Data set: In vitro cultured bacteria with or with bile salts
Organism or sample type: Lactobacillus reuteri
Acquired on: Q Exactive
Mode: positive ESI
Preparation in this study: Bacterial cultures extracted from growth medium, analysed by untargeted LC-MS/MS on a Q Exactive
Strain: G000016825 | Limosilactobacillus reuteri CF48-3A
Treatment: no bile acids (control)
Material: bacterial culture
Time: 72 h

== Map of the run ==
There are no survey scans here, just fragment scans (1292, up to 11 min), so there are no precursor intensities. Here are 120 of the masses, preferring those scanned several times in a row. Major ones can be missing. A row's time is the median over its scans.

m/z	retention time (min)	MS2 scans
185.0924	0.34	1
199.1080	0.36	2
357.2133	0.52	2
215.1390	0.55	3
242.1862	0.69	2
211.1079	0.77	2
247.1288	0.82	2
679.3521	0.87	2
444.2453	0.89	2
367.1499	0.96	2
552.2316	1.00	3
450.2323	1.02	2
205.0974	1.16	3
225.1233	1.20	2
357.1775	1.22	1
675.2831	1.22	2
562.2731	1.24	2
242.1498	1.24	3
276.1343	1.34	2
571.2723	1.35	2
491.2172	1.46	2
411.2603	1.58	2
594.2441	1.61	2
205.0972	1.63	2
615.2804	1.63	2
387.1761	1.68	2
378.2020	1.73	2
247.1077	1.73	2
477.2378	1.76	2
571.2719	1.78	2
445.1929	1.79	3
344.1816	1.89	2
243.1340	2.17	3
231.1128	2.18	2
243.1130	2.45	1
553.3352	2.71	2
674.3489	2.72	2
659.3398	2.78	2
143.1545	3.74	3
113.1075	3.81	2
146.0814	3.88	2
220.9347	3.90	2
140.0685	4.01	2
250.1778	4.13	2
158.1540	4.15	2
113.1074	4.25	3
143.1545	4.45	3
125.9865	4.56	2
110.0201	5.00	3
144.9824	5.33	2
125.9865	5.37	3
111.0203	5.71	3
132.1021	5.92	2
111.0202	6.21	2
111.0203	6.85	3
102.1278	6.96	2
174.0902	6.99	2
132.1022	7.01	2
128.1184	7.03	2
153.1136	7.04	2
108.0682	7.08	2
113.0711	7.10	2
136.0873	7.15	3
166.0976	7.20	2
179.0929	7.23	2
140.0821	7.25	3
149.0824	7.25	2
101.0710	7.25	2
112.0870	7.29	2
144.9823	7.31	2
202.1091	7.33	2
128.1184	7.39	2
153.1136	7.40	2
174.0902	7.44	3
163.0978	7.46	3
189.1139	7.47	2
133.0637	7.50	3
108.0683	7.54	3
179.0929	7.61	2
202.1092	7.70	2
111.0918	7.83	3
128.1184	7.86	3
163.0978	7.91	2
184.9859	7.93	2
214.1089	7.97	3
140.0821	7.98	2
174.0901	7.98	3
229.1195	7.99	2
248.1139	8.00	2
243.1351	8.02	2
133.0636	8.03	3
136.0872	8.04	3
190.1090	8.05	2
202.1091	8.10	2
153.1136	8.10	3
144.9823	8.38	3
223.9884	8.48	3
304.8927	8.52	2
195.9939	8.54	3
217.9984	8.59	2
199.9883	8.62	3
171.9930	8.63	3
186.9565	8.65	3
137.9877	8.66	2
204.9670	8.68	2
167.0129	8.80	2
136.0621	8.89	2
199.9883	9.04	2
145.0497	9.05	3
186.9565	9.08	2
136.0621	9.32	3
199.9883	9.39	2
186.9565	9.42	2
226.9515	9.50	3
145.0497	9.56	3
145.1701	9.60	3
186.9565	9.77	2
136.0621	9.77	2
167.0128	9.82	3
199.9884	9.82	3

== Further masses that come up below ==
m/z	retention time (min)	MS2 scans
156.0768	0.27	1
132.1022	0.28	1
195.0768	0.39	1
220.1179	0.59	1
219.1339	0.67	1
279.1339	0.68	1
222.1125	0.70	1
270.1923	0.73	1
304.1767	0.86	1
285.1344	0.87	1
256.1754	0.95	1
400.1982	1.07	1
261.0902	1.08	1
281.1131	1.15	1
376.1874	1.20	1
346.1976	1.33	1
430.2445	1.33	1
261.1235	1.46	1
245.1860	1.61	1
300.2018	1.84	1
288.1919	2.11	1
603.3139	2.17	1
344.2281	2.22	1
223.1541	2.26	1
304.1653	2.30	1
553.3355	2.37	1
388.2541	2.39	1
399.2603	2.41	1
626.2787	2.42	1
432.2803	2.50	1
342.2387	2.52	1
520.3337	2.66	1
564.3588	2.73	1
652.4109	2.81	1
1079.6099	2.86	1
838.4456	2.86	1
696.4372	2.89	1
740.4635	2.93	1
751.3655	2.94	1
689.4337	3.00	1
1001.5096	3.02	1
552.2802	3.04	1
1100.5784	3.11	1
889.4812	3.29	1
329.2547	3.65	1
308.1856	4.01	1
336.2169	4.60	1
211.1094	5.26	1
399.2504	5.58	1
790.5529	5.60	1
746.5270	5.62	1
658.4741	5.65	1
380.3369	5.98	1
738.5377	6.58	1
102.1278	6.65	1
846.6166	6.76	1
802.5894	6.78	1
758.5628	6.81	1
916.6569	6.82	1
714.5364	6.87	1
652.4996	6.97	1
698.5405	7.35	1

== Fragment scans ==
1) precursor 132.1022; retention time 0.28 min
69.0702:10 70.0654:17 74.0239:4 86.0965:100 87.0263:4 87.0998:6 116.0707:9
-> [M+H]+ of C6H13NO2; a weak lead is Leucine, CC(C)CC(N)C(=O)O or something close to it. Likely class: Carboxylic acids and derivatives.
Peaks:
- 69.0702 C5H9+ (loss of CH5NO2)
- 70.0654 C4H8N+ (loss of C2H6O2)
- 86.0965 C5H12N+ (loss of CH2O2)
- 116.0707 C5H10NO2+ (loss of CH4)

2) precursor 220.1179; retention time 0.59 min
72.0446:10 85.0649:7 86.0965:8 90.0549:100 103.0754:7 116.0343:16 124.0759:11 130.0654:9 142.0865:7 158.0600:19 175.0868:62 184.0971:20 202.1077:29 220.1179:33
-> C9H17NO5, seen as [M+H]+; assigned to pantothenic acid, CC(C)(CO)C(O)C(=O)NCCC(=O)O.
Candidates for C9H17NO5 [M+H]+, with the chance of each:
- pantothenic acid, CC(C)(CO)C(O)C(=O)NCCC(=O)O: 95%
- other: 5%
Peaks:
- 72.0446 C3H6NO+
- 85.0649 C5H9O+
- 86.0965 C5H12N+
- 90.0549 C3H8NO2+
- 103.0754 C5H11O2+ (piece *C(O)C(C)(C)CO)
- 116.0343 C4H6NO3+ (piece *C(=O)NCCC(=O)O)
- 124.0759 C7H10NO+
- 130.0654 C9H8N+
- 142.0865 C7H12NO2+ (loss of C2H6O3)
- 184.0971 C9H14NO3+ (loss of 2 H2O)
- 202.1077 C9H16NO4+ (loss of H2O)
- 220.1179 precursor

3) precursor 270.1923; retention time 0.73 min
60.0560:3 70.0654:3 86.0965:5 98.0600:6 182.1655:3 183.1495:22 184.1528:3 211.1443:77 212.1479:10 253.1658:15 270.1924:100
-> [M+H]+ of C12H23N5O2; a weak lead is cyclo(L-Leu-Arg), CC(C)CC1NC(=O)C(CCCNC(=N)N)NC1=O or something close to it.
Candidates for C12H23N5O2 [M+H]+, with the chance of each:
- cyclo(L-Leu-Arg), CC(C)CC1NC(=O)C(CCCNC(=N)N)NC1=O: 36%
- CCC(C)C1NC(=O)C(CCCNC(=N)N)NC1=O (in silico): 8%
- other: 56%
Peaks:
- 86.0965 C5H12N+
- 98.0600 C5H8NO+
- 183.1495 C10H19N2O+ (loss of C2H5N3O)
- 211.1443 C11H19N2O2+ (loss of CH5N3)
- 253.1658 C12H21N4O2+ (loss of NH3)
- 270.1924 precursor

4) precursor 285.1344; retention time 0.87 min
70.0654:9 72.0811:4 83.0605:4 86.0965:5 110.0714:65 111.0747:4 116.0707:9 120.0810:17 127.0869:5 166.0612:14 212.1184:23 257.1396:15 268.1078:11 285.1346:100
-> [M+H]+ of C15H16N4O2; a weak lead is CYCLO(-HIS-PHE), O=C1NC(Cc2cnc[nH]2)C(=O)NC1Cc1ccccc1 or something close to it.
Peaks:
- 70.0654 C4H8N+
- 72.0811 C4H10N+
- 83.0605 C4H7N2+
- 86.0965 C5H12N+
- 110.0714 C5H8N3+
- 116.0707 C5H10NO2+
- 120.0810 C8H10N+
- 127.0869 C6H11N2O+
- 166.0612 C7H8N3O2+
- 212.1184 C13H14N3+ (loss of C2H3NO2)
- 257.1396 C14H17N4O+ (loss of CO)
- 268.1078 C15H14N3O2+ (loss of NH3)
- 285.1346 precursor

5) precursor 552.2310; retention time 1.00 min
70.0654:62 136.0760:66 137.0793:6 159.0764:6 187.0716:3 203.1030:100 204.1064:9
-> [M+H]+ of C24H33N5O10; a weak lead is CC(NC(=O)C(N)CC(=O)O)C(=O)NC(Cc1ccc(O)cc1)C(=O)N1CCCC1C(=O)NC(CO)C(=O)O or something close to it.
Candidates for C24H33N5O10 [M+H]+, with the chance of each:
- CC(NC(=O)C(N)CC(=O)O)C(=O)NC(Cc1ccc(O)cc1)C(=O)N1CCCC1C(=O)NC(CO)C(=O)O: 24%
- NCC(=O)NC(CCC(=O)O)C(=O)NC(Cc1ccc(O)cc1)C(=O)N1CCCC1C(=O)NC(CO)C(=O)O (in silico): 3%
- other: 73%
Peaks:
- 70.0654 C4H8N+
- 136.0760 C8H10NO+
- 159.0764 C6H11N2O3+
- 203.1030 C8H15N2O4+

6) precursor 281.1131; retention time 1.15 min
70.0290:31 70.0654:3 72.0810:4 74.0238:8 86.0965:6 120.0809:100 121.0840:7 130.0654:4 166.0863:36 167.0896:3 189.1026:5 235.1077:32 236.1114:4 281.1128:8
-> [M+H]+ of C13H16N2O5; best candidate, uncertain: beta-aspartyl-phenylalanine, NC(CC(=O)NC(Cc1ccccc1)C(=O)O)C(=O)O.
Candidates for C13H16N2O5 [M+H]+, with the chance of each:
- beta-aspartyl-phenylalanine, NC(CC(=O)NC(Cc1ccccc1)C(=O)O)C(=O)O: 62%
- Asp-Phe, NC(CC(=O)O)C(=O)NC(Cc1ccccc1)C(=O)O: 5%
- other: 33%
Peaks:
- 70.0290 C3H4NO+
- 72.0810 C4H10N+
- 74.0238 C2H4NO2+
- 86.0965 C5H12N+
- 120.0809 C8H10N+
- 166.0863 C9H12NO2+
- 189.1026 C11H13N2O+ (loss of C2H4O4)
- 235.1077 C12H15N2O3+ (loss of CH2O2)
- 281.1128 precursor

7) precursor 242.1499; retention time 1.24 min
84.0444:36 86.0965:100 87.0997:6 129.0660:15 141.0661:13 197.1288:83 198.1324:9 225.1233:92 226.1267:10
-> [M+H]+ of C11H19N3O3; a weak lead is CC(C)CC1NC(=O)C(CCC(N)=O)NC1=O or something close to it.
Peaks:
- 84.0444 C4H6NO+
- 86.0965 C5H12N+
- 129.0660 C5H9N2O2+
- 141.0661 C6H9N2O2+
- 197.1288 C10H17N2O2+ (loss of CH3NO)
- 225.1233 C11H17N2O3+ (loss of NH3)

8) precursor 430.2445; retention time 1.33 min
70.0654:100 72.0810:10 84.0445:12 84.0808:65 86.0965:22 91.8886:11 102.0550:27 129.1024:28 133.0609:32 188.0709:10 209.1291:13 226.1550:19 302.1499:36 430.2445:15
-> [M+H]+ of C22H31N5O4; a weak lead is NCCCCC(N)C(=O)N1CCCC1C(=O)NC(Cc1c[nH]c2ccccc12)C(=O)O or something close to it.
Peaks:
- 70.0654 C4H8N+
- 72.0810 C4H10N+
- 84.0445 C4H6NO+
- 84.0808 C5H10N+
- 86.0965 C5H12N+
- 102.0550 C4H8NO2+
- 129.1024 C6H13N2O+
- 133.0609 C4H9N2O3+
- 188.0709 C11H10NO2+
- 209.1291 C11H17N2O2+
- 226.1550 C11H20N3O2+
- 302.1499 C16H20N3O3+
- 430.2445 precursor

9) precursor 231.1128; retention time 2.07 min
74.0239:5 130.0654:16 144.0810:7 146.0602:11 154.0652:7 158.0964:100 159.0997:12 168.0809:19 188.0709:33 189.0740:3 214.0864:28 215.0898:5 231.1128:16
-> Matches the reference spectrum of Tetrahydroharman-3-carboxylic acid. Formula C13H14N2O2, ion [M+H]+, structure CC1NC(C(=O)O)Cc2c1[nH]c1ccccc21. Stereochemistry is not determined.
Peaks:
- 74.0239 C2H4NO2+
- 130.0654 C9H8N+ indolylmethyl (quinolinium)
- 144.0810 C10H10N+ (loss of C3H5NO2)
- 146.0602 C9H8NO+ (loss of C4H7NO)
- 154.0652 C11H8N+ (loss of C2H7NO2)
- 158.0964 C11H12N+ (loss of C2H3NO2)
- 168.0809 C12H10N+ (loss of CH5NO2)
- 188.0709 C11H10NO2+ (loss of C2H5N)
- 214.0864 C13H12NO2+ (loss of NH3)
- 231.1128 precursor

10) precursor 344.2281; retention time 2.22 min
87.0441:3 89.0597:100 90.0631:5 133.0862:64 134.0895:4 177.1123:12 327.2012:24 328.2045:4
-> C14H30O8, seen as [M+NH4]+; assigned to heptaethylene glycol, OCCOCCOCCOCCOCCOCCOCCO.
Candidates for C14H30O8 [M+NH4]+, with the chance of each:
- heptaethylene glycol, OCCOCCOCCOCCOCCOCCOCCO: 96%
- other: 4%
Peaks:
- 89.0597 C4H9O2+ (piece *CCOCCO)
- 133.0862 C6H13O3+ (piece *CCOCCOCCO)
- 177.1123 C8H17O4+ (piece *CCOCCOCCOCCO)
- 327.2012 C14H31O8+ (loss of NH3)

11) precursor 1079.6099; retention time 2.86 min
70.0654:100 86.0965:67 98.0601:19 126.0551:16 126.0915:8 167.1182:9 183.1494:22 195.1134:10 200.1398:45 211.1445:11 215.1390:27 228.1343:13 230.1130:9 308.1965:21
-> [M+H]+ of C49H82N12O15; a weak lead is CCC(C)C(NC(=O)C(N)CC(N)=O)C(=O)N1CCCC1C(=O)N1CCCC1C(=O)NC(CC(C)C)C(=O)NC(C(=O)NC(CCC(N)=O)C(=O)NC(C(=O)N1CCCC1C(=O)NC(C(=O)O)C(C)C)C(C)O)C(C)O or something close to it.
Candidates for C49H82N12O15 [M+H]+, with the chance of each:
- CCC(C)C(NC(=O)C(N)CC(N)=O)C(=O)N1CCCC1C(=O)N1CCCC1C(=O)NC(CC(C)C)C(=O)NC(C(=O)NC(CCC(N)=O)C(=O)NC(C(=O)N1CCCC1C(=O)NC(C(=O)O)C(C)C)C(C)O)C(C)O: 25%
- other: 75%
Peaks:
- 70.0654 C4H8N+
- 86.0965 C5H12N+
- 98.0601 C5H8NO+
- 126.0551 C6H8NO2+
- 126.0915 C7H12NO+
- 167.1182 C9H15N2O+
- 183.1494 C10H19N2O+
- 195.1134 C10H15N2O2+
- 200.1398 C9H18N3O2+
- 211.1445 C11H19N2O2+
- 215.1390 C10H19N2O3+
- 228.1343 C10H18N3O3+
- 230.1130 C9H16N3O4+
- 308.1965 C16H26N3O3+

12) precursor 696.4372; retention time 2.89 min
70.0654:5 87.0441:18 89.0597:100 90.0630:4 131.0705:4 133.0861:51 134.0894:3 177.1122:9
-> Likely HO-PEG15-OH, OCCOCCOCCOCCOCCOCCOCCOCCOCCOCCOCCOCCOCCOCCOCCO (C30H62O16, [M+NH4]+).
Candidates for C30H62O16 [M+NH4]+, with the chance of each:
- HO-PEG15-OH, OCCOCCOCCOCCOCCOCCOCCOCCOCCOCCOCCOCCOCCOCCOCCO: 89%
- other: 11%
Peaks:
- 87.0441 C4H7O2+
- 89.0597 C4H9O2+ (piece *CCOCCO)
- 133.0861 C6H13O3+ (piece *CCOCCOCCO)
- 177.1122 C8H17O4+ (piece *CCOCCOCCOCCO)

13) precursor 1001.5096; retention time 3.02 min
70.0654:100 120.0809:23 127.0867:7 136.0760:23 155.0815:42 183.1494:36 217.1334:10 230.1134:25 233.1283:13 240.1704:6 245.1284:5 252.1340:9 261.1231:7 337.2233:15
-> [M+H]+ of C50H68N10O12; a weak lead is CCC(C)C(NC(=O)C1CCCN1C(=O)CNC(=O)C1CCCN1C(=O)C(Cc1ccccc1)NC(=O)C1CCCN1C(=O)C(N)Cc1ccc(O)cc1)C(=O)N1CCCC1C(=O)NC(CC(N)=O)C(=O)O or something close to it.
Candidates for C50H68N10O12 [M+H]+, with the chance of each:
- CCC(C)C(NC(=O)C1CCCN1C(=O)CNC(=O)C1CCCN1C(=O)C(Cc1ccccc1)NC(=O)C1CCCN1C(=O)C(N)Cc1ccc(O)cc1)C(=O)N1CCCC1C(=O)NC(CC(N)=O)C(=O)O: 41%
- other: 59%
Peaks:
- 70.0654 C4H8N+
- 120.0809 C8H10N+
- 127.0867 C6H11N2O+
- 136.0760 C8H10NO+
- 155.0815 C7H11N2O2+
- 183.1494 C10H19N2O+
- 217.1334 C13H17N2O+
- 230.1134 C9H16N3O4+
- 233.1283 C13H17N2O2+
- 240.1704 C12H22N3O2+
- 245.1284 C14H17N2O2+
- 252.1340 C12H18N3O3+
- 261.1231 C14H17N2O3+

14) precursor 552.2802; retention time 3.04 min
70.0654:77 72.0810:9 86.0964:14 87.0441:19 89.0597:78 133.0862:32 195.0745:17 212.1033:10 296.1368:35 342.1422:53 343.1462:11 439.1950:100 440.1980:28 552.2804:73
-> [M+Na]+ of C27H39N5O6; a weak lead is CCC(C)C(NC(=O)C1CCCN1C(=O)C(Cc1ccccc1)NC(=O)C1CCCN1C(=O)CN)C(=O)O or something close to it.
Candidates for C27H39N5O6 [M+Na]+, with the chance of each:
- CCC(C)C(NC(=O)C1CCCN1C(=O)C(Cc1ccccc1)NC(=O)C1CCCN1C(=O)CN)C(=O)O: 14%
- CC(C)CC(NC(=O)C1CCCN1C(=O)C(Cc1ccccc1)NC(=O)C1CCCN1C(=O)CN)C(=O)O: 6%
- other: 80%
Peaks:
- 70.0654 C4H8N+
- 72.0810 C4H10N+
- 86.0964 C5H12N+
- 87.0441 C4H7O2+
- 195.0745 C7H12N2NaO3+
- 212.1033 C9H14N3O3+
- 296.1368 C15H19N3NaO2+
- 439.1950 C21H28N4NaO5+
- 552.2804 precursor

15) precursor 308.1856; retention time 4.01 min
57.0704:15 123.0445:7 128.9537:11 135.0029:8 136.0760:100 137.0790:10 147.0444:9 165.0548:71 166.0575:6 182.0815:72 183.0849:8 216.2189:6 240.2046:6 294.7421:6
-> Tyr-C8:0, C17H25NO4, [M+H]+, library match (level 2). SMILES CCCCCCCC(=O)NC(Cc1ccc(O)cc1)C(=O)O.
Peaks:
- 57.0704 C4H9+ (piece *CCCC)
- 123.0445 C7H7O2+
- 136.0760 C8H10NO+ tyrosine immonium
- 147.0444 C9H7O2+
- 165.0548 C9H9O3+ (piece *C(Cc1ccc(O)cc1)C(=O)O)
- 182.0815 C9H12NO3+ (piece *NC(Cc1ccc(O)cc1)C(=O)O)

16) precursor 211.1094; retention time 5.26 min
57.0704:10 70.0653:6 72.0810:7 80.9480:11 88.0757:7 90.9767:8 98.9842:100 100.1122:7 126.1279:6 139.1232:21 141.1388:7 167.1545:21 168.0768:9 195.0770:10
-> [M+H]+ of C8H19O4P; a weak lead is Di-n-butyl phosphate, CCCCOP(=O)(O)OCCCC or something close to it.
Candidates for C8H19O4P [M+H]+, with the chance of each:
- Di-n-butyl phosphate, CCCCOP(=O)(O)OCCCC: 40%
- 2-Ethylhexyl dihydrogen phosphate, CCCCC(CC)COP(=O)(O)O: 8%
- Octyl dihydrogen phosphate, CCCCCCCCOP(=O)(O)O: 6%
- other: 46%
Peaks:
- 57.0704 C4H9+
- 98.9842 H4O4P+

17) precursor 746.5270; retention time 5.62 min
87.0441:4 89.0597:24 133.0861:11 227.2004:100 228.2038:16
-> [M+NH4]+ of C36H72O14; probably CCCCCCCCCCCC(=O)OCCOCCOCCOCCOCCOCCOCCOCCOCCOCCOCCOCCO or a near isomer.
Peaks:
- 89.0597 C4H9O2+
- 133.0861 C6H13O3+
- 227.2004 C14H27O2+

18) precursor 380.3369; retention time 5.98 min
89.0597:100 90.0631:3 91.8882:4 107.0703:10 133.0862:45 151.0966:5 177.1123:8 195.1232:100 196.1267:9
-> [M+NH4]+ of C20H42O5; a weak lead is 3,6,9,12-Tetraoxatetracosan-1-ol, CCCCCCCCCCCCOCCOCCOCCOCCO or something close to it.
Peaks:
- 107.0703 C4H11O3+
- 151.0966 C6H15O4+
- 195.1232 C8H19O5+

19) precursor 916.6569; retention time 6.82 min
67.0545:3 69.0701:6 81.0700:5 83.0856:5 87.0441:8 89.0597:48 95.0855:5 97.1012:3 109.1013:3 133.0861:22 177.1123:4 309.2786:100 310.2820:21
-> [M+NH4]+ of C46H90O16; probably CCCCCCCCC=CCCCCCCCC(=O)OCCOCCOCCOCCOCCOCCOCCOCCOCCOCCOCCOCCOCCOCCO or a near isomer.
Peaks:
- 69.0701 C5H9+
- 81.0700 C6H9+
- 83.0856 C6H11+
- 87.0441 C4H7O2+
- 89.0597 C4H9O2+
- 95.0855 C7H11+
- 133.0861 C6H13O3+
- 309.2786 C20H37O2+

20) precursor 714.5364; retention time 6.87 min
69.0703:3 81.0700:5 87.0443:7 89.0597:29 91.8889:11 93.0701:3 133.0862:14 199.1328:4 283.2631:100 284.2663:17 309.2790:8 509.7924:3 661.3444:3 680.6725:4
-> [M+NH4]+ of C36H72O12; a weak lead is CCCCCCCCCCCCCCCC(=O)OCCOCCOCCOCCOCCOCCOCCOCCOCCOCCO or something close to it. Likely class: Fatty Acyls.
Peaks:
- 81.0700 C6H9+
- 87.0443 C4H7O2+
- 89.0597 C4H9O2+
- 133.0862 C6H13O3+
- 283.2631 C18H35O2+
- 309.2790 C20H37O2+

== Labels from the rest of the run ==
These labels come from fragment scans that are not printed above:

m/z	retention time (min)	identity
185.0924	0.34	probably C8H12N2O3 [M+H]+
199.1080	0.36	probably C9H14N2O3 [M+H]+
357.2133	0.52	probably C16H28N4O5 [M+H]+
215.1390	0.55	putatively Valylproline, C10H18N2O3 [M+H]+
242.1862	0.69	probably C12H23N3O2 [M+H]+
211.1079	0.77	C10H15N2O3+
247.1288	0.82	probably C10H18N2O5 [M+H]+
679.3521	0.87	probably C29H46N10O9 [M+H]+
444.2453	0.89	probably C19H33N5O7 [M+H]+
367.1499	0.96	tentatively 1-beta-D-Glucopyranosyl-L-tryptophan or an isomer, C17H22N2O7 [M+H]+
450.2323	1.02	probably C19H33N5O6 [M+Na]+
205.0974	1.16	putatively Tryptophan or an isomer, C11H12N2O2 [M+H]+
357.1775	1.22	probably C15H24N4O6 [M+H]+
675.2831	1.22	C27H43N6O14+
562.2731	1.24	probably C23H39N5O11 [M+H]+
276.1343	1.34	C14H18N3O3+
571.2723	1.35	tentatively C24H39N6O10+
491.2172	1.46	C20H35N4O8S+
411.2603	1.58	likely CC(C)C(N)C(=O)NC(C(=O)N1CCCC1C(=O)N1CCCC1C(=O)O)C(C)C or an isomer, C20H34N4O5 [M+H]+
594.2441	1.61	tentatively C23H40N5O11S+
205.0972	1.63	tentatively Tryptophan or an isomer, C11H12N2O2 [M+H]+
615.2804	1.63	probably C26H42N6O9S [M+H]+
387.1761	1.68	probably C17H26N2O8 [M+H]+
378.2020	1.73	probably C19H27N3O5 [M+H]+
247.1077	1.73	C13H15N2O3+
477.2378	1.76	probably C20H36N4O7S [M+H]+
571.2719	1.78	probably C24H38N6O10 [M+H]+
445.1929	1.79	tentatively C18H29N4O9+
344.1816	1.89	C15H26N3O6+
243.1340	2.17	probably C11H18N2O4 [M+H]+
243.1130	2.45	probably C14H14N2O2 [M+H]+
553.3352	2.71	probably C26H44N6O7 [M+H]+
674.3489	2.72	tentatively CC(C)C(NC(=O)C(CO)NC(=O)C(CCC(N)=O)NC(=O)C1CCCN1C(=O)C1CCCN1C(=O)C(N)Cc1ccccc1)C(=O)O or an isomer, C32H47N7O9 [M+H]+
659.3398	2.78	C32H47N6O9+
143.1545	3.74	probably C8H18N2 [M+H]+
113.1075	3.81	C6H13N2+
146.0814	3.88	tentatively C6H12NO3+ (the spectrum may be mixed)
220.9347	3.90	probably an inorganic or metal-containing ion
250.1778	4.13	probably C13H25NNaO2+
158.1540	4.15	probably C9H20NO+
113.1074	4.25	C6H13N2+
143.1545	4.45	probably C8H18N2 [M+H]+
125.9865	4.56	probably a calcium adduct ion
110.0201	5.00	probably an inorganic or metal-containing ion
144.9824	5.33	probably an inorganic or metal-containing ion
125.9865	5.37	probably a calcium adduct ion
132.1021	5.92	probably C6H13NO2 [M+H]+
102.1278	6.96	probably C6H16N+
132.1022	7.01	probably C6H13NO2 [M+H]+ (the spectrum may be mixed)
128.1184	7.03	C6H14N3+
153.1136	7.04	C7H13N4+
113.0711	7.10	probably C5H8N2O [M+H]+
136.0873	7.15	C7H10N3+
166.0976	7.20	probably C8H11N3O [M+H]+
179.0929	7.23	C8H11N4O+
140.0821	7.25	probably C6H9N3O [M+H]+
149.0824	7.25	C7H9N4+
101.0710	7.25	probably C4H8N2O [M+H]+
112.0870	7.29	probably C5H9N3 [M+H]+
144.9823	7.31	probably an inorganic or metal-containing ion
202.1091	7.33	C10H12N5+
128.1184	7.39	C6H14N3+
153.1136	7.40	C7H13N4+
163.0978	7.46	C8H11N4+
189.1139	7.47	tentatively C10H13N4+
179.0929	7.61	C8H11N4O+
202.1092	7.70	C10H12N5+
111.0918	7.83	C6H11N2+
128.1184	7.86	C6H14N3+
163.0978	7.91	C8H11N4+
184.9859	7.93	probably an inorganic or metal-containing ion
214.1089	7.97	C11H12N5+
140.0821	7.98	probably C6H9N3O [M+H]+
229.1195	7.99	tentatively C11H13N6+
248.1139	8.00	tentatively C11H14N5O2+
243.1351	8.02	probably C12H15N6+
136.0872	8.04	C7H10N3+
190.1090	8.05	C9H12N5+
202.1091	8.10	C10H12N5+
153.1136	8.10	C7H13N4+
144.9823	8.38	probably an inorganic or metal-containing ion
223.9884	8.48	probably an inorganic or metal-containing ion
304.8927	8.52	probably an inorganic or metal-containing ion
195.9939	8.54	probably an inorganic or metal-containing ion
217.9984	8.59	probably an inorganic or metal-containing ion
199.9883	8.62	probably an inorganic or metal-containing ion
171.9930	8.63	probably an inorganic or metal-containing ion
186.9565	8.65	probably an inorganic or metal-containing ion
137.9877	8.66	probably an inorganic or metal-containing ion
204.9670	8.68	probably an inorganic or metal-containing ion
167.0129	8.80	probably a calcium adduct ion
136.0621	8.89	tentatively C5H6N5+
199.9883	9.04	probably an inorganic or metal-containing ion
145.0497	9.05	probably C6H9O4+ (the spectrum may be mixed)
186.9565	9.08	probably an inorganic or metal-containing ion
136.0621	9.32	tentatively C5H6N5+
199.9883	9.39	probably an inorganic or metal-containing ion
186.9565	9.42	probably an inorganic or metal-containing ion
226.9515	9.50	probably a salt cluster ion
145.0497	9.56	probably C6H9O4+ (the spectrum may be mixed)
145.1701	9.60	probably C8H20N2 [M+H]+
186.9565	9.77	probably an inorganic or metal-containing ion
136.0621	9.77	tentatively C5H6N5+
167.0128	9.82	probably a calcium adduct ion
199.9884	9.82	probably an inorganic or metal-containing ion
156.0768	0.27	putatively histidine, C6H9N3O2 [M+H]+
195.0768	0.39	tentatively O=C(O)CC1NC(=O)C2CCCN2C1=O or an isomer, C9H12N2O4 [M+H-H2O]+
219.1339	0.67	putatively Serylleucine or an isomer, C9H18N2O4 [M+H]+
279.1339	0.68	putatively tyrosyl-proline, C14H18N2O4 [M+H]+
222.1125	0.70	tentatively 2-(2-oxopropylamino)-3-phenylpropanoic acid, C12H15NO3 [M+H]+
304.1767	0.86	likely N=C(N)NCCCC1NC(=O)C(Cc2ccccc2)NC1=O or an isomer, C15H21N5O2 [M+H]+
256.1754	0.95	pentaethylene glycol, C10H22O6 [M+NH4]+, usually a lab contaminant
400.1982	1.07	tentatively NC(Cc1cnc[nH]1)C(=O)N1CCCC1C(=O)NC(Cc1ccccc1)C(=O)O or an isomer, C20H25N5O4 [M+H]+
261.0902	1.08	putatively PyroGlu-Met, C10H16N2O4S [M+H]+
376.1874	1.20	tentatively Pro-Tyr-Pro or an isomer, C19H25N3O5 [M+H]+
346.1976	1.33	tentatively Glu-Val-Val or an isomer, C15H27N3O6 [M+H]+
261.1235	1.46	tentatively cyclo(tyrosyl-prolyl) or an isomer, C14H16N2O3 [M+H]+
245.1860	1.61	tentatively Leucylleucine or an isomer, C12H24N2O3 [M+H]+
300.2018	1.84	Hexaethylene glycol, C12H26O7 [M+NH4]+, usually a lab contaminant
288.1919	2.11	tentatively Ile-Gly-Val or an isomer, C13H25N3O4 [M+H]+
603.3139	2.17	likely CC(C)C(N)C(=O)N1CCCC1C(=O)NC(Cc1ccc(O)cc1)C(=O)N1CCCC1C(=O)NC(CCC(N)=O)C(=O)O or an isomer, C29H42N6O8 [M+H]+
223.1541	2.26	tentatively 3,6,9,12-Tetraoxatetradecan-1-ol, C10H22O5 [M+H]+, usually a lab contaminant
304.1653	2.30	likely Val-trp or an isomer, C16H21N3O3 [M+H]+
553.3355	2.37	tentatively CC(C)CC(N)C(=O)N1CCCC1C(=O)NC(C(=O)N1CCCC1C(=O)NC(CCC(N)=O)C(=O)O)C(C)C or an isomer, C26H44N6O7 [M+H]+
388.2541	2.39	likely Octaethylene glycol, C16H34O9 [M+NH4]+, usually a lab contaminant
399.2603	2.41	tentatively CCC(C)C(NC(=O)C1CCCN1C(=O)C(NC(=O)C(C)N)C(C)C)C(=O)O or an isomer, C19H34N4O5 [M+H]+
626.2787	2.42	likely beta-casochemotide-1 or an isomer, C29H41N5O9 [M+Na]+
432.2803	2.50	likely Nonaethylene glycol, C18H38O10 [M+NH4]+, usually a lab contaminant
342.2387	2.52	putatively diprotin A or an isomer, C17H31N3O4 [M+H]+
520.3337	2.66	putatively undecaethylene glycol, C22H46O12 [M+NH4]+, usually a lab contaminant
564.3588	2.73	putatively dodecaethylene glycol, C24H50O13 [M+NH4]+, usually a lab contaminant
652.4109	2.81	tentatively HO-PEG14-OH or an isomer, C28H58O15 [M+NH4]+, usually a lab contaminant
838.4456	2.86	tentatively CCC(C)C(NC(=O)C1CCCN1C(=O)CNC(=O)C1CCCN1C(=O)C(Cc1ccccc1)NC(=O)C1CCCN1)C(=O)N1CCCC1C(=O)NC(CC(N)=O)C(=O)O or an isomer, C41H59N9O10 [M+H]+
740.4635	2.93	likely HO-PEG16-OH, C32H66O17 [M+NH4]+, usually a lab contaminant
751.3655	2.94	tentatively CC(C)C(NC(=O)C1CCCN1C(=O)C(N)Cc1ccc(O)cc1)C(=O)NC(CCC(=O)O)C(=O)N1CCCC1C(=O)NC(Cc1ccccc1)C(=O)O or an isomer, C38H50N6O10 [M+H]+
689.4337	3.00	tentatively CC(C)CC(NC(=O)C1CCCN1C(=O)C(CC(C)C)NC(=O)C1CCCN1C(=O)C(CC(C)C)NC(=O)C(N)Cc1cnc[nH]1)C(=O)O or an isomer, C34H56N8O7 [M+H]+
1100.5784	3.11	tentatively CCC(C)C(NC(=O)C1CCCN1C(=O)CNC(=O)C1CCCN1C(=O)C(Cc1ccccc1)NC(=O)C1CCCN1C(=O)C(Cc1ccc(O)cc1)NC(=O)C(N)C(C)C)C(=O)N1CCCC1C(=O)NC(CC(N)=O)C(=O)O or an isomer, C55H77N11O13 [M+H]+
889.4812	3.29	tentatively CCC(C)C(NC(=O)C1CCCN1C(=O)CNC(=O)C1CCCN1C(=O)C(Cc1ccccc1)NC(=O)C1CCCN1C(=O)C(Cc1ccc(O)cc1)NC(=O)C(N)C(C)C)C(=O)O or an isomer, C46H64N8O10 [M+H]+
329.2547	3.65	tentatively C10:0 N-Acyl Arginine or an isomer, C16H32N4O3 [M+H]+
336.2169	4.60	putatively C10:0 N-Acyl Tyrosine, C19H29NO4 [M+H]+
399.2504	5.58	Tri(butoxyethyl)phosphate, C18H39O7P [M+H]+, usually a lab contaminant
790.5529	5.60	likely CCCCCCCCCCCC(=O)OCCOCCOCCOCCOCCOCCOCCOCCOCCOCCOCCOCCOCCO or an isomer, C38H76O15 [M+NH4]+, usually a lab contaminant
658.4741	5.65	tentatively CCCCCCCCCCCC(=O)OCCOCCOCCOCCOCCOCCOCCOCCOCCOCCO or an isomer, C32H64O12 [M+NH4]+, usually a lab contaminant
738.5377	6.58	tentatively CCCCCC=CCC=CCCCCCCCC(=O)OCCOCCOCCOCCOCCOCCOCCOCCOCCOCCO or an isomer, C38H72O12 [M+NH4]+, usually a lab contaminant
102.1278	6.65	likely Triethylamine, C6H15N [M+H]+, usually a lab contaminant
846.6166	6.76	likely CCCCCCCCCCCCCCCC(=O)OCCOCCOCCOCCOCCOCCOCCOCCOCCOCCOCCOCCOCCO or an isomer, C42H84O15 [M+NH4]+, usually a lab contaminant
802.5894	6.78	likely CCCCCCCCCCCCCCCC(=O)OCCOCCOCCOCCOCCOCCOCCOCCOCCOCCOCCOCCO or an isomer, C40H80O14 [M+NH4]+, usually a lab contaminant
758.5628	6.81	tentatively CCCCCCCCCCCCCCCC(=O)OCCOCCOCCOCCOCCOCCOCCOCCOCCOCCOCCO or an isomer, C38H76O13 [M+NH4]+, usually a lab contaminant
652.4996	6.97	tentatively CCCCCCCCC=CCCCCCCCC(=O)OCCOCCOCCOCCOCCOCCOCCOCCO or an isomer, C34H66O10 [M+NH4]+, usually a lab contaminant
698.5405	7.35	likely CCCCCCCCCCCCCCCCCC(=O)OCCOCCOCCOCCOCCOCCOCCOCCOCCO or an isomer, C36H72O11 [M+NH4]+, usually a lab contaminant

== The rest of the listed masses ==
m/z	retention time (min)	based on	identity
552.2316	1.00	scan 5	tentatively CC(NC(=O)C(N)CC(=O)O)C(=O)NC(Cc1ccc(O)cc1)C(=O)N1CCCC1C(=O)NC(CO)C(=O)O or an isomer, C24H33N5O10 [M+H]+
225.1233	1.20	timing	probably [M+H-NH3]+ of the molecule that gives 242.1498 (tentatively CC(C)CC1NC(=O)C(CCC(N)=O)NC1=O or an isomer)
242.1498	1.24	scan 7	tentatively CC(C)CC1NC(=O)C(CCC(N)=O)NC1=O or an isomer, C11H19N3O3 [M+H]+
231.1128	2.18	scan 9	putatively Tetrahydroharman-3-carboxylic acid, C13H14N2O2 [M+H]+
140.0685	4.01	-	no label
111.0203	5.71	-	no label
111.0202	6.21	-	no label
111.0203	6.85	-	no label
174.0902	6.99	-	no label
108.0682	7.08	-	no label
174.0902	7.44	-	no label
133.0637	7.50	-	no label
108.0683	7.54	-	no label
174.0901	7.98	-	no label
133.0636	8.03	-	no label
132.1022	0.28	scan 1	tentatively Leucine or an isomer, C6H13NO2 [M+H]+
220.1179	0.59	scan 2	pantothenic acid, C9H17NO5 [M+H]+
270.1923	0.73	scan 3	tentatively cyclo(L-Leu-Arg) or an isomer, C12H23N5O2 [M+H]+
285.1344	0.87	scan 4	tentatively CYCLO(-HIS-PHE) or an isomer, C15H16N4O2 [M+H]+
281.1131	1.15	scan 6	tentatively beta-aspartyl-phenylalanine, C13H16N2O5 [M+H]+
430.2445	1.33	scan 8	tentatively NCCCCC(N)C(=O)N1CCCC1C(=O)NC(Cc1c[nH]c2ccccc12)C(=O)O or an isomer, C22H31N5O4 [M+H]+
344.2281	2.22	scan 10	heptaethylene glycol, C14H30O8 [M+NH4]+, usually a lab contaminant
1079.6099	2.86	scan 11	tentatively CCC(C)C(NC(=O)C(N)CC(N)=O)C(=O)N1CCCC1C(=O)N1CCCC1C(=O)NC(CC(C)C)C(=O)NC(C(=O)NC(CCC(N)=O)C(=O)NC(C(=O)N1CCCC1C(=O)NC(C(=O)O)C(C)C)C(C)O)C(C)O or an isomer, C49H82N12O15 [M+H]+
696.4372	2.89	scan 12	likely HO-PEG15-OH, C30H62O16 [M+NH4]+, usually a lab contaminant
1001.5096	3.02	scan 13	tentatively CCC(C)C(NC(=O)C1CCCN1C(=O)CNC(=O)C1CCCN1C(=O)C(Cc1ccccc1)NC(=O)C1CCCN1C(=O)C(N)Cc1ccc(O)cc1)C(=O)N1CCCC1C(=O)NC(CC(N)=O)C(=O)O or an isomer, C50H68N10O12 [M+H]+
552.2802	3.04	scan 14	tentatively CCC(C)C(NC(=O)C1CCCN1C(=O)C(Cc1ccccc1)NC(=O)C1CCCN1C(=O)CN)C(=O)O or an isomer, C27H39N5O6 [M+Na]+
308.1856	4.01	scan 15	putatively Tyr-C8:0, C17H25NO4 [M+H]+
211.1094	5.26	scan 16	tentatively Di-n-butyl phosphate or an isomer, C8H19O4P [M+H]+, usually a lab contaminant
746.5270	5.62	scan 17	likely CCCCCCCCCCCC(=O)OCCOCCOCCOCCOCCOCCOCCOCCOCCOCCOCCOCCO or an isomer, C36H72O14 [M+NH4]+, usually a lab contaminant
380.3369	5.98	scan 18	tentatively 3,6,9,12-Tetraoxatetracosan-1-ol or an isomer, C20H42O5 [M+NH4]+, usually a lab contaminant
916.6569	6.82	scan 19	likely CCCCCCCCC=CCCCCCCCC(=O)OCCOCCOCCOCCOCCOCCOCCOCCOCCOCCOCCOCCOCCOCCO or an isomer, C46H90O16 [M+NH4]+, usually a lab contaminant
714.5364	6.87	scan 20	tentatively CCCCCCCCCCCCCCCC(=O)OCCOCCOCCOCCOCCOCCOCCOCCOCCOCCO or an isomer, C36H72O12 [M+NH4]+, usually a lab contaminant

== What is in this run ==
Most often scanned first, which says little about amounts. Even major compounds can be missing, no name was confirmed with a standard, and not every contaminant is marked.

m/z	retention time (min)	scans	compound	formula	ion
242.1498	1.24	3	tentatively CC(C)CC1NC(=O)C(CCC(N)=O)NC1=O or an isomer	C11H19N3O3	[M+H]+
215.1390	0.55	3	putatively Valylproline	C10H18N2O3	[M+H]+
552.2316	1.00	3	tentatively CC(NC(=O)C(N)CC(=O)O)C(=O)NC(Cc1ccc(O)cc1)C(=O)N1CCCC1C(=O)NC(CO)C(=O)O or an isomer	C24H33N5O10	[M+H]+
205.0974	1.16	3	putatively Tryptophan or an isomer	C11H12N2O2	[M+H]+
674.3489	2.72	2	tentatively CC(C)C(NC(=O)C(CO)NC(=O)C(CCC(N)=O)NC(=O)C1CCCN1C(=O)C1CCCN1C(=O)C(N)Cc1ccccc1)C(=O)O or an isomer	C32H47N7O9	[M+H]+
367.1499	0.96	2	tentatively 1-beta-D-Glucopyranosyl-L-tryptophan or an isomer	C17H22N2O7	[M+H]+
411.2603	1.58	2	likely CC(C)C(N)C(=O)NC(C(=O)N1CCCC1C(=O)N1CCCC1C(=O)O)C(C)C or an isomer	C20H34N4O5	[M+H]+
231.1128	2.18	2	putatively Tetrahydroharman-3-carboxylic acid	C13H14N2O2	[M+H]+
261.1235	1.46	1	tentatively cyclo(tyrosyl-prolyl) or an isomer	C14H16N2O3	[M+H]+
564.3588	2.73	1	putatively dodecaethylene glycol, usually a lab contaminant	C24H50O13	[M+NH4]+
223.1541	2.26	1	tentatively 3,6,9,12-Tetraoxatetradecan-1-ol, usually a lab contaminant	C10H22O5	[M+H]+
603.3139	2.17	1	likely CC(C)C(N)C(=O)N1CCCC1C(=O)NC(Cc1ccc(O)cc1)C(=O)N1CCCC1C(=O)NC(CCC(N)=O)C(=O)O or an isomer	C29H42N6O8	[M+H]+
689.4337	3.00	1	tentatively CC(C)CC(NC(=O)C1CCCN1C(=O)C(CC(C)C)NC(=O)C1CCCN1C(=O)C(CC(C)C)NC(=O)C(N)Cc1cnc[nH]1)C(=O)O or an isomer	C34H56N8O7	[M+H]+
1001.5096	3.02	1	tentatively CCC(C)C(NC(=O)C1CCCN1C(=O)CNC(=O)C1CCCN1C(=O)C(Cc1ccccc1)NC(=O)C1CCCN1C(=O)C(N)Cc1ccc(O)cc1)C(=O)N1CCCC1C(=O)NC(CC(N)=O)C(=O)O or an isomer	C50H68N10O12	[M+H]+
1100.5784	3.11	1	tentatively CCC(C)C(NC(=O)C1CCCN1C(=O)CNC(=O)C1CCCN1C(=O)C(Cc1ccccc1)NC(=O)C1CCCN1C(=O)C(Cc1ccc(O)cc1)NC(=O)C(N)C(C)C)C(=O)N1CCCC1C(=O)NC(CC(N)=O)C(=O)O or an isomer	C55H77N11O13	[M+H]+
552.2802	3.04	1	tentatively CCC(C)C(NC(=O)C1CCCN1C(=O)C(Cc1ccccc1)NC(=O)C1CCCN1C(=O)CN)C(=O)O or an isomer	C27H39N5O6	[M+Na]+
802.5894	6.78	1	likely CCCCCCCCCCCCCCCC(=O)OCCOCCOCCOCCOCCOCCOCCOCCOCCOCCOCCOCCO or an isomer, usually a lab contaminant	C40H80O14	[M+NH4]+
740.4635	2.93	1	likely HO-PEG16-OH, usually a lab contaminant	C32H66O17	[M+NH4]+
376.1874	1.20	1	tentatively Pro-Tyr-Pro or an isomer	C19H25N3O5	[M+H]+
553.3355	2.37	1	tentatively CC(C)CC(N)C(=O)N1CCCC1C(=O)NC(C(=O)N1CCCC1C(=O)NC(CCC(N)=O)C(=O)O)C(C)C or an isomer	C26H44N6O7	[M+H]+
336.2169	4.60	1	putatively C10:0 N-Acyl Tyrosine	C19H29NO4	[M+H]+
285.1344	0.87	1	tentatively CYCLO(-HIS-PHE) or an isomer	C15H16N4O2	[M+H]+
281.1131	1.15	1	tentatively beta-aspartyl-phenylalanine	C13H16N2O5	[M+H]+
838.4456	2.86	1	tentatively CCC(C)C(NC(=O)C1CCCN1C(=O)CNC(=O)C1CCCN1C(=O)C(Cc1ccccc1)NC(=O)C1CCCN1)C(=O)N1CCCC1C(=O)NC(CC(N)=O)C(=O)O or an isomer	C41H59N9O10	[M+H]+
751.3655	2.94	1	tentatively CC(C)C(NC(=O)C1CCCN1C(=O)C(N)Cc1ccc(O)cc1)C(=O)NC(CCC(=O)O)C(=O)N1CCCC1C(=O)NC(Cc1ccccc1)C(=O)O or an isomer	C38H50N6O10	[M+H]+
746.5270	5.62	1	likely CCCCCCCCCCCC(=O)OCCOCCOCCOCCOCCOCCOCCOCCOCCOCCOCCOCCO or an isomer, usually a lab contaminant	C36H72O14	[M+NH4]+
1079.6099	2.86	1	tentatively CCC(C)C(NC(=O)C(N)CC(N)=O)C(=O)N1CCCC1C(=O)N1CCCC1C(=O)NC(CC(C)C)C(=O)NC(C(=O)NC(CCC(N)=O)C(=O)NC(C(=O)N1CCCC1C(=O)NC(C(=O)O)C(C)C)C(C)O)C(C)O or an isomer	C49H82N12O15	[M+H]+
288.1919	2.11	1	tentatively Ile-Gly-Val or an isomer	C13H25N3O4	[M+H]+
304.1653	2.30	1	likely Val-trp or an isomer	C16H21N3O3	[M+H]+
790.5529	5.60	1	likely CCCCCCCCCCCC(=O)OCCOCCOCCOCCOCCOCCOCCOCCOCCOCCOCCOCCOCCO or an isomer, usually a lab contaminant	C38H76O15	[M+NH4]+
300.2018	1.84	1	Hexaethylene glycol, usually a lab contaminant	C12H26O7	[M+NH4]+
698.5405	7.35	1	likely CCCCCCCCCCCCCCCCCC(=O)OCCOCCOCCOCCOCCOCCOCCOCCOCCO or an isomer, usually a lab contaminant	C36H72O11	[M+NH4]+
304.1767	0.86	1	likely N=C(N)NCCCC1NC(=O)C(Cc2ccccc2)NC1=O or an isomer	C15H21N5O2	[M+H]+
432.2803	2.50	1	likely Nonaethylene glycol, usually a lab contaminant	C18H38O10	[M+NH4]+
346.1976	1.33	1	tentatively Glu-Val-Val or an isomer	C15H27N3O6	[M+H]+
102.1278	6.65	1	likely Triethylamine, usually a lab contaminant	C6H15N	[M+H]+
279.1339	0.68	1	putatively tyrosyl-proline	C14H18N2O4	[M+H]+
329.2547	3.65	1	tentatively C10:0 N-Acyl Arginine or an isomer	C16H32N4O3	[M+H]+
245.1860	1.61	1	tentatively Leucylleucine or an isomer	C12H24N2O3	[M+H]+
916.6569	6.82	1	likely CCCCCCCCC=CCCCCCCCC(=O)OCCOCCOCCOCCOCCOCCOCCOCCOCCOCCOCCOCCOCCOCCO or an isomer, usually a lab contaminant	C46H90O16	[M+NH4]+
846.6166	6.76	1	likely CCCCCCCCCCCCCCCC(=O)OCCOCCOCCOCCOCCOCCOCCOCCOCCOCCOCCOCCOCCO or an isomer, usually a lab contaminant	C42H84O15	[M+NH4]+
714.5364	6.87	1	tentatively CCCCCCCCCCCCCCCC(=O)OCCOCCOCCOCCOCCOCCOCCOCCOCCOCCO or an isomer, usually a lab contaminant	C36H72O12	[M+NH4]+
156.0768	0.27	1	putatively histidine	C6H9N3O2	[M+H]+
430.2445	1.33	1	tentatively NCCCCC(N)C(=O)N1CCCC1C(=O)NC(Cc1c[nH]c2ccccc12)C(=O)O or an isomer	C22H31N5O4	[M+H]+
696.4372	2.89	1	likely HO-PEG15-OH, usually a lab contaminant	C30H62O16	[M+NH4]+
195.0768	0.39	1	tentatively O=C(O)CC1NC(=O)C2CCCN2C1=O or an isomer	C9H12N2O4	[M+H-H2O]+
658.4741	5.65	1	tentatively CCCCCCCCCCCC(=O)OCCOCCOCCOCCOCCOCCOCCOCCOCCOCCO or an isomer, usually a lab contaminant	C32H64O12	[M+NH4]+
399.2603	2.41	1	tentatively CCC(C)C(NC(=O)C1CCCN1C(=O)C(NC(=O)C(C)N)C(C)C)C(=O)O or an isomer	C19H34N4O5	[M+H]+
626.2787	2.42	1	likely beta-casochemotide-1 or an isomer	C29H41N5O9	[M+Na]+
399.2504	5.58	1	Tri(butoxyethyl)phosphate, usually a lab contaminant	C18H39O7P	[M+H]+
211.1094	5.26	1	tentatively Di-n-butyl phosphate or an isomer, usually a lab contaminant	C8H19O4P	[M+H]+
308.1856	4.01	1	putatively Tyr-C8:0	C17H25NO4	[M+H]+
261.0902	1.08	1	putatively PyroGlu-Met	C10H16N2O4S	[M+H]+
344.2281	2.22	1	heptaethylene glycol, usually a lab contaminant	C14H30O8	[M+NH4]+
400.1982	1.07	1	tentatively NC(Cc1cnc[nH]1)C(=O)N1CCCC1C(=O)NC(Cc1ccccc1)C(=O)O or an isomer	C20H25N5O4	[M+H]+
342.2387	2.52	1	putatively diprotin A or an isomer	C17H31N3O4	[M+H]+
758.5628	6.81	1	tentatively CCCCCCCCCCCCCCCC(=O)OCCOCCOCCOCCOCCOCCOCCOCCOCCOCCOCCO or an isomer, usually a lab contaminant	C38H76O13	[M+NH4]+
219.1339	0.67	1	putatively Serylleucine or an isomer	C9H18N2O4	[M+H]+
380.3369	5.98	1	tentatively 3,6,9,12-Tetraoxatetracosan-1-ol or an isomer, usually a lab contaminant	C20H42O5	[M+NH4]+
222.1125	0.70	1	tentatively 2-(2-oxopropylamino)-3-phenylpropanoic acid	C12H15NO3	[M+H]+
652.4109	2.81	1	tentatively HO-PEG14-OH or an isomer, usually a lab contaminant	C28H58O15	[M+NH4]+
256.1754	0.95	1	pentaethylene glycol, usually a lab contaminant	C10H22O6	[M+NH4]+
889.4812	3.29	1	tentatively CCC(C)C(NC(=O)C1CCCN1C(=O)CNC(=O)C1CCCN1C(=O)C(Cc1ccccc1)NC(=O)C1CCCN1C(=O)C(Cc1ccc(O)cc1)NC(=O)C(N)C(C)C)C(=O)O or an isomer	C46H64N8O10	[M+H]+
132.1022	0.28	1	tentatively Leucine or an isomer	C6H13NO2	[M+H]+
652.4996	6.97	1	tentatively CCCCCCCCC=CCCCCCCCC(=O)OCCOCCOCCOCCOCCOCCOCCOCCO or an isomer, usually a lab contaminant	C34H66O10	[M+NH4]+
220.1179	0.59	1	pantothenic acid	C9H17NO5	[M+H]+
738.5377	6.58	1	tentatively CCCCCC=CCC=CCCCCCCCC(=O)OCCOCCOCCOCCOCCOCCOCCOCCOCCOCCO or an isomer, usually a lab contaminant	C38H72O12	[M+NH4]+
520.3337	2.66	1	putatively undecaethylene glycol, usually a lab contaminant	C22H46O12	[M+NH4]+
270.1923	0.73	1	tentatively cyclo(L-Leu-Arg) or an isomer	C12H23N5O2	[M+H]+
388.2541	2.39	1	likely Octaethylene glycol, usually a lab contaminant	C16H34O9	[M+NH4]+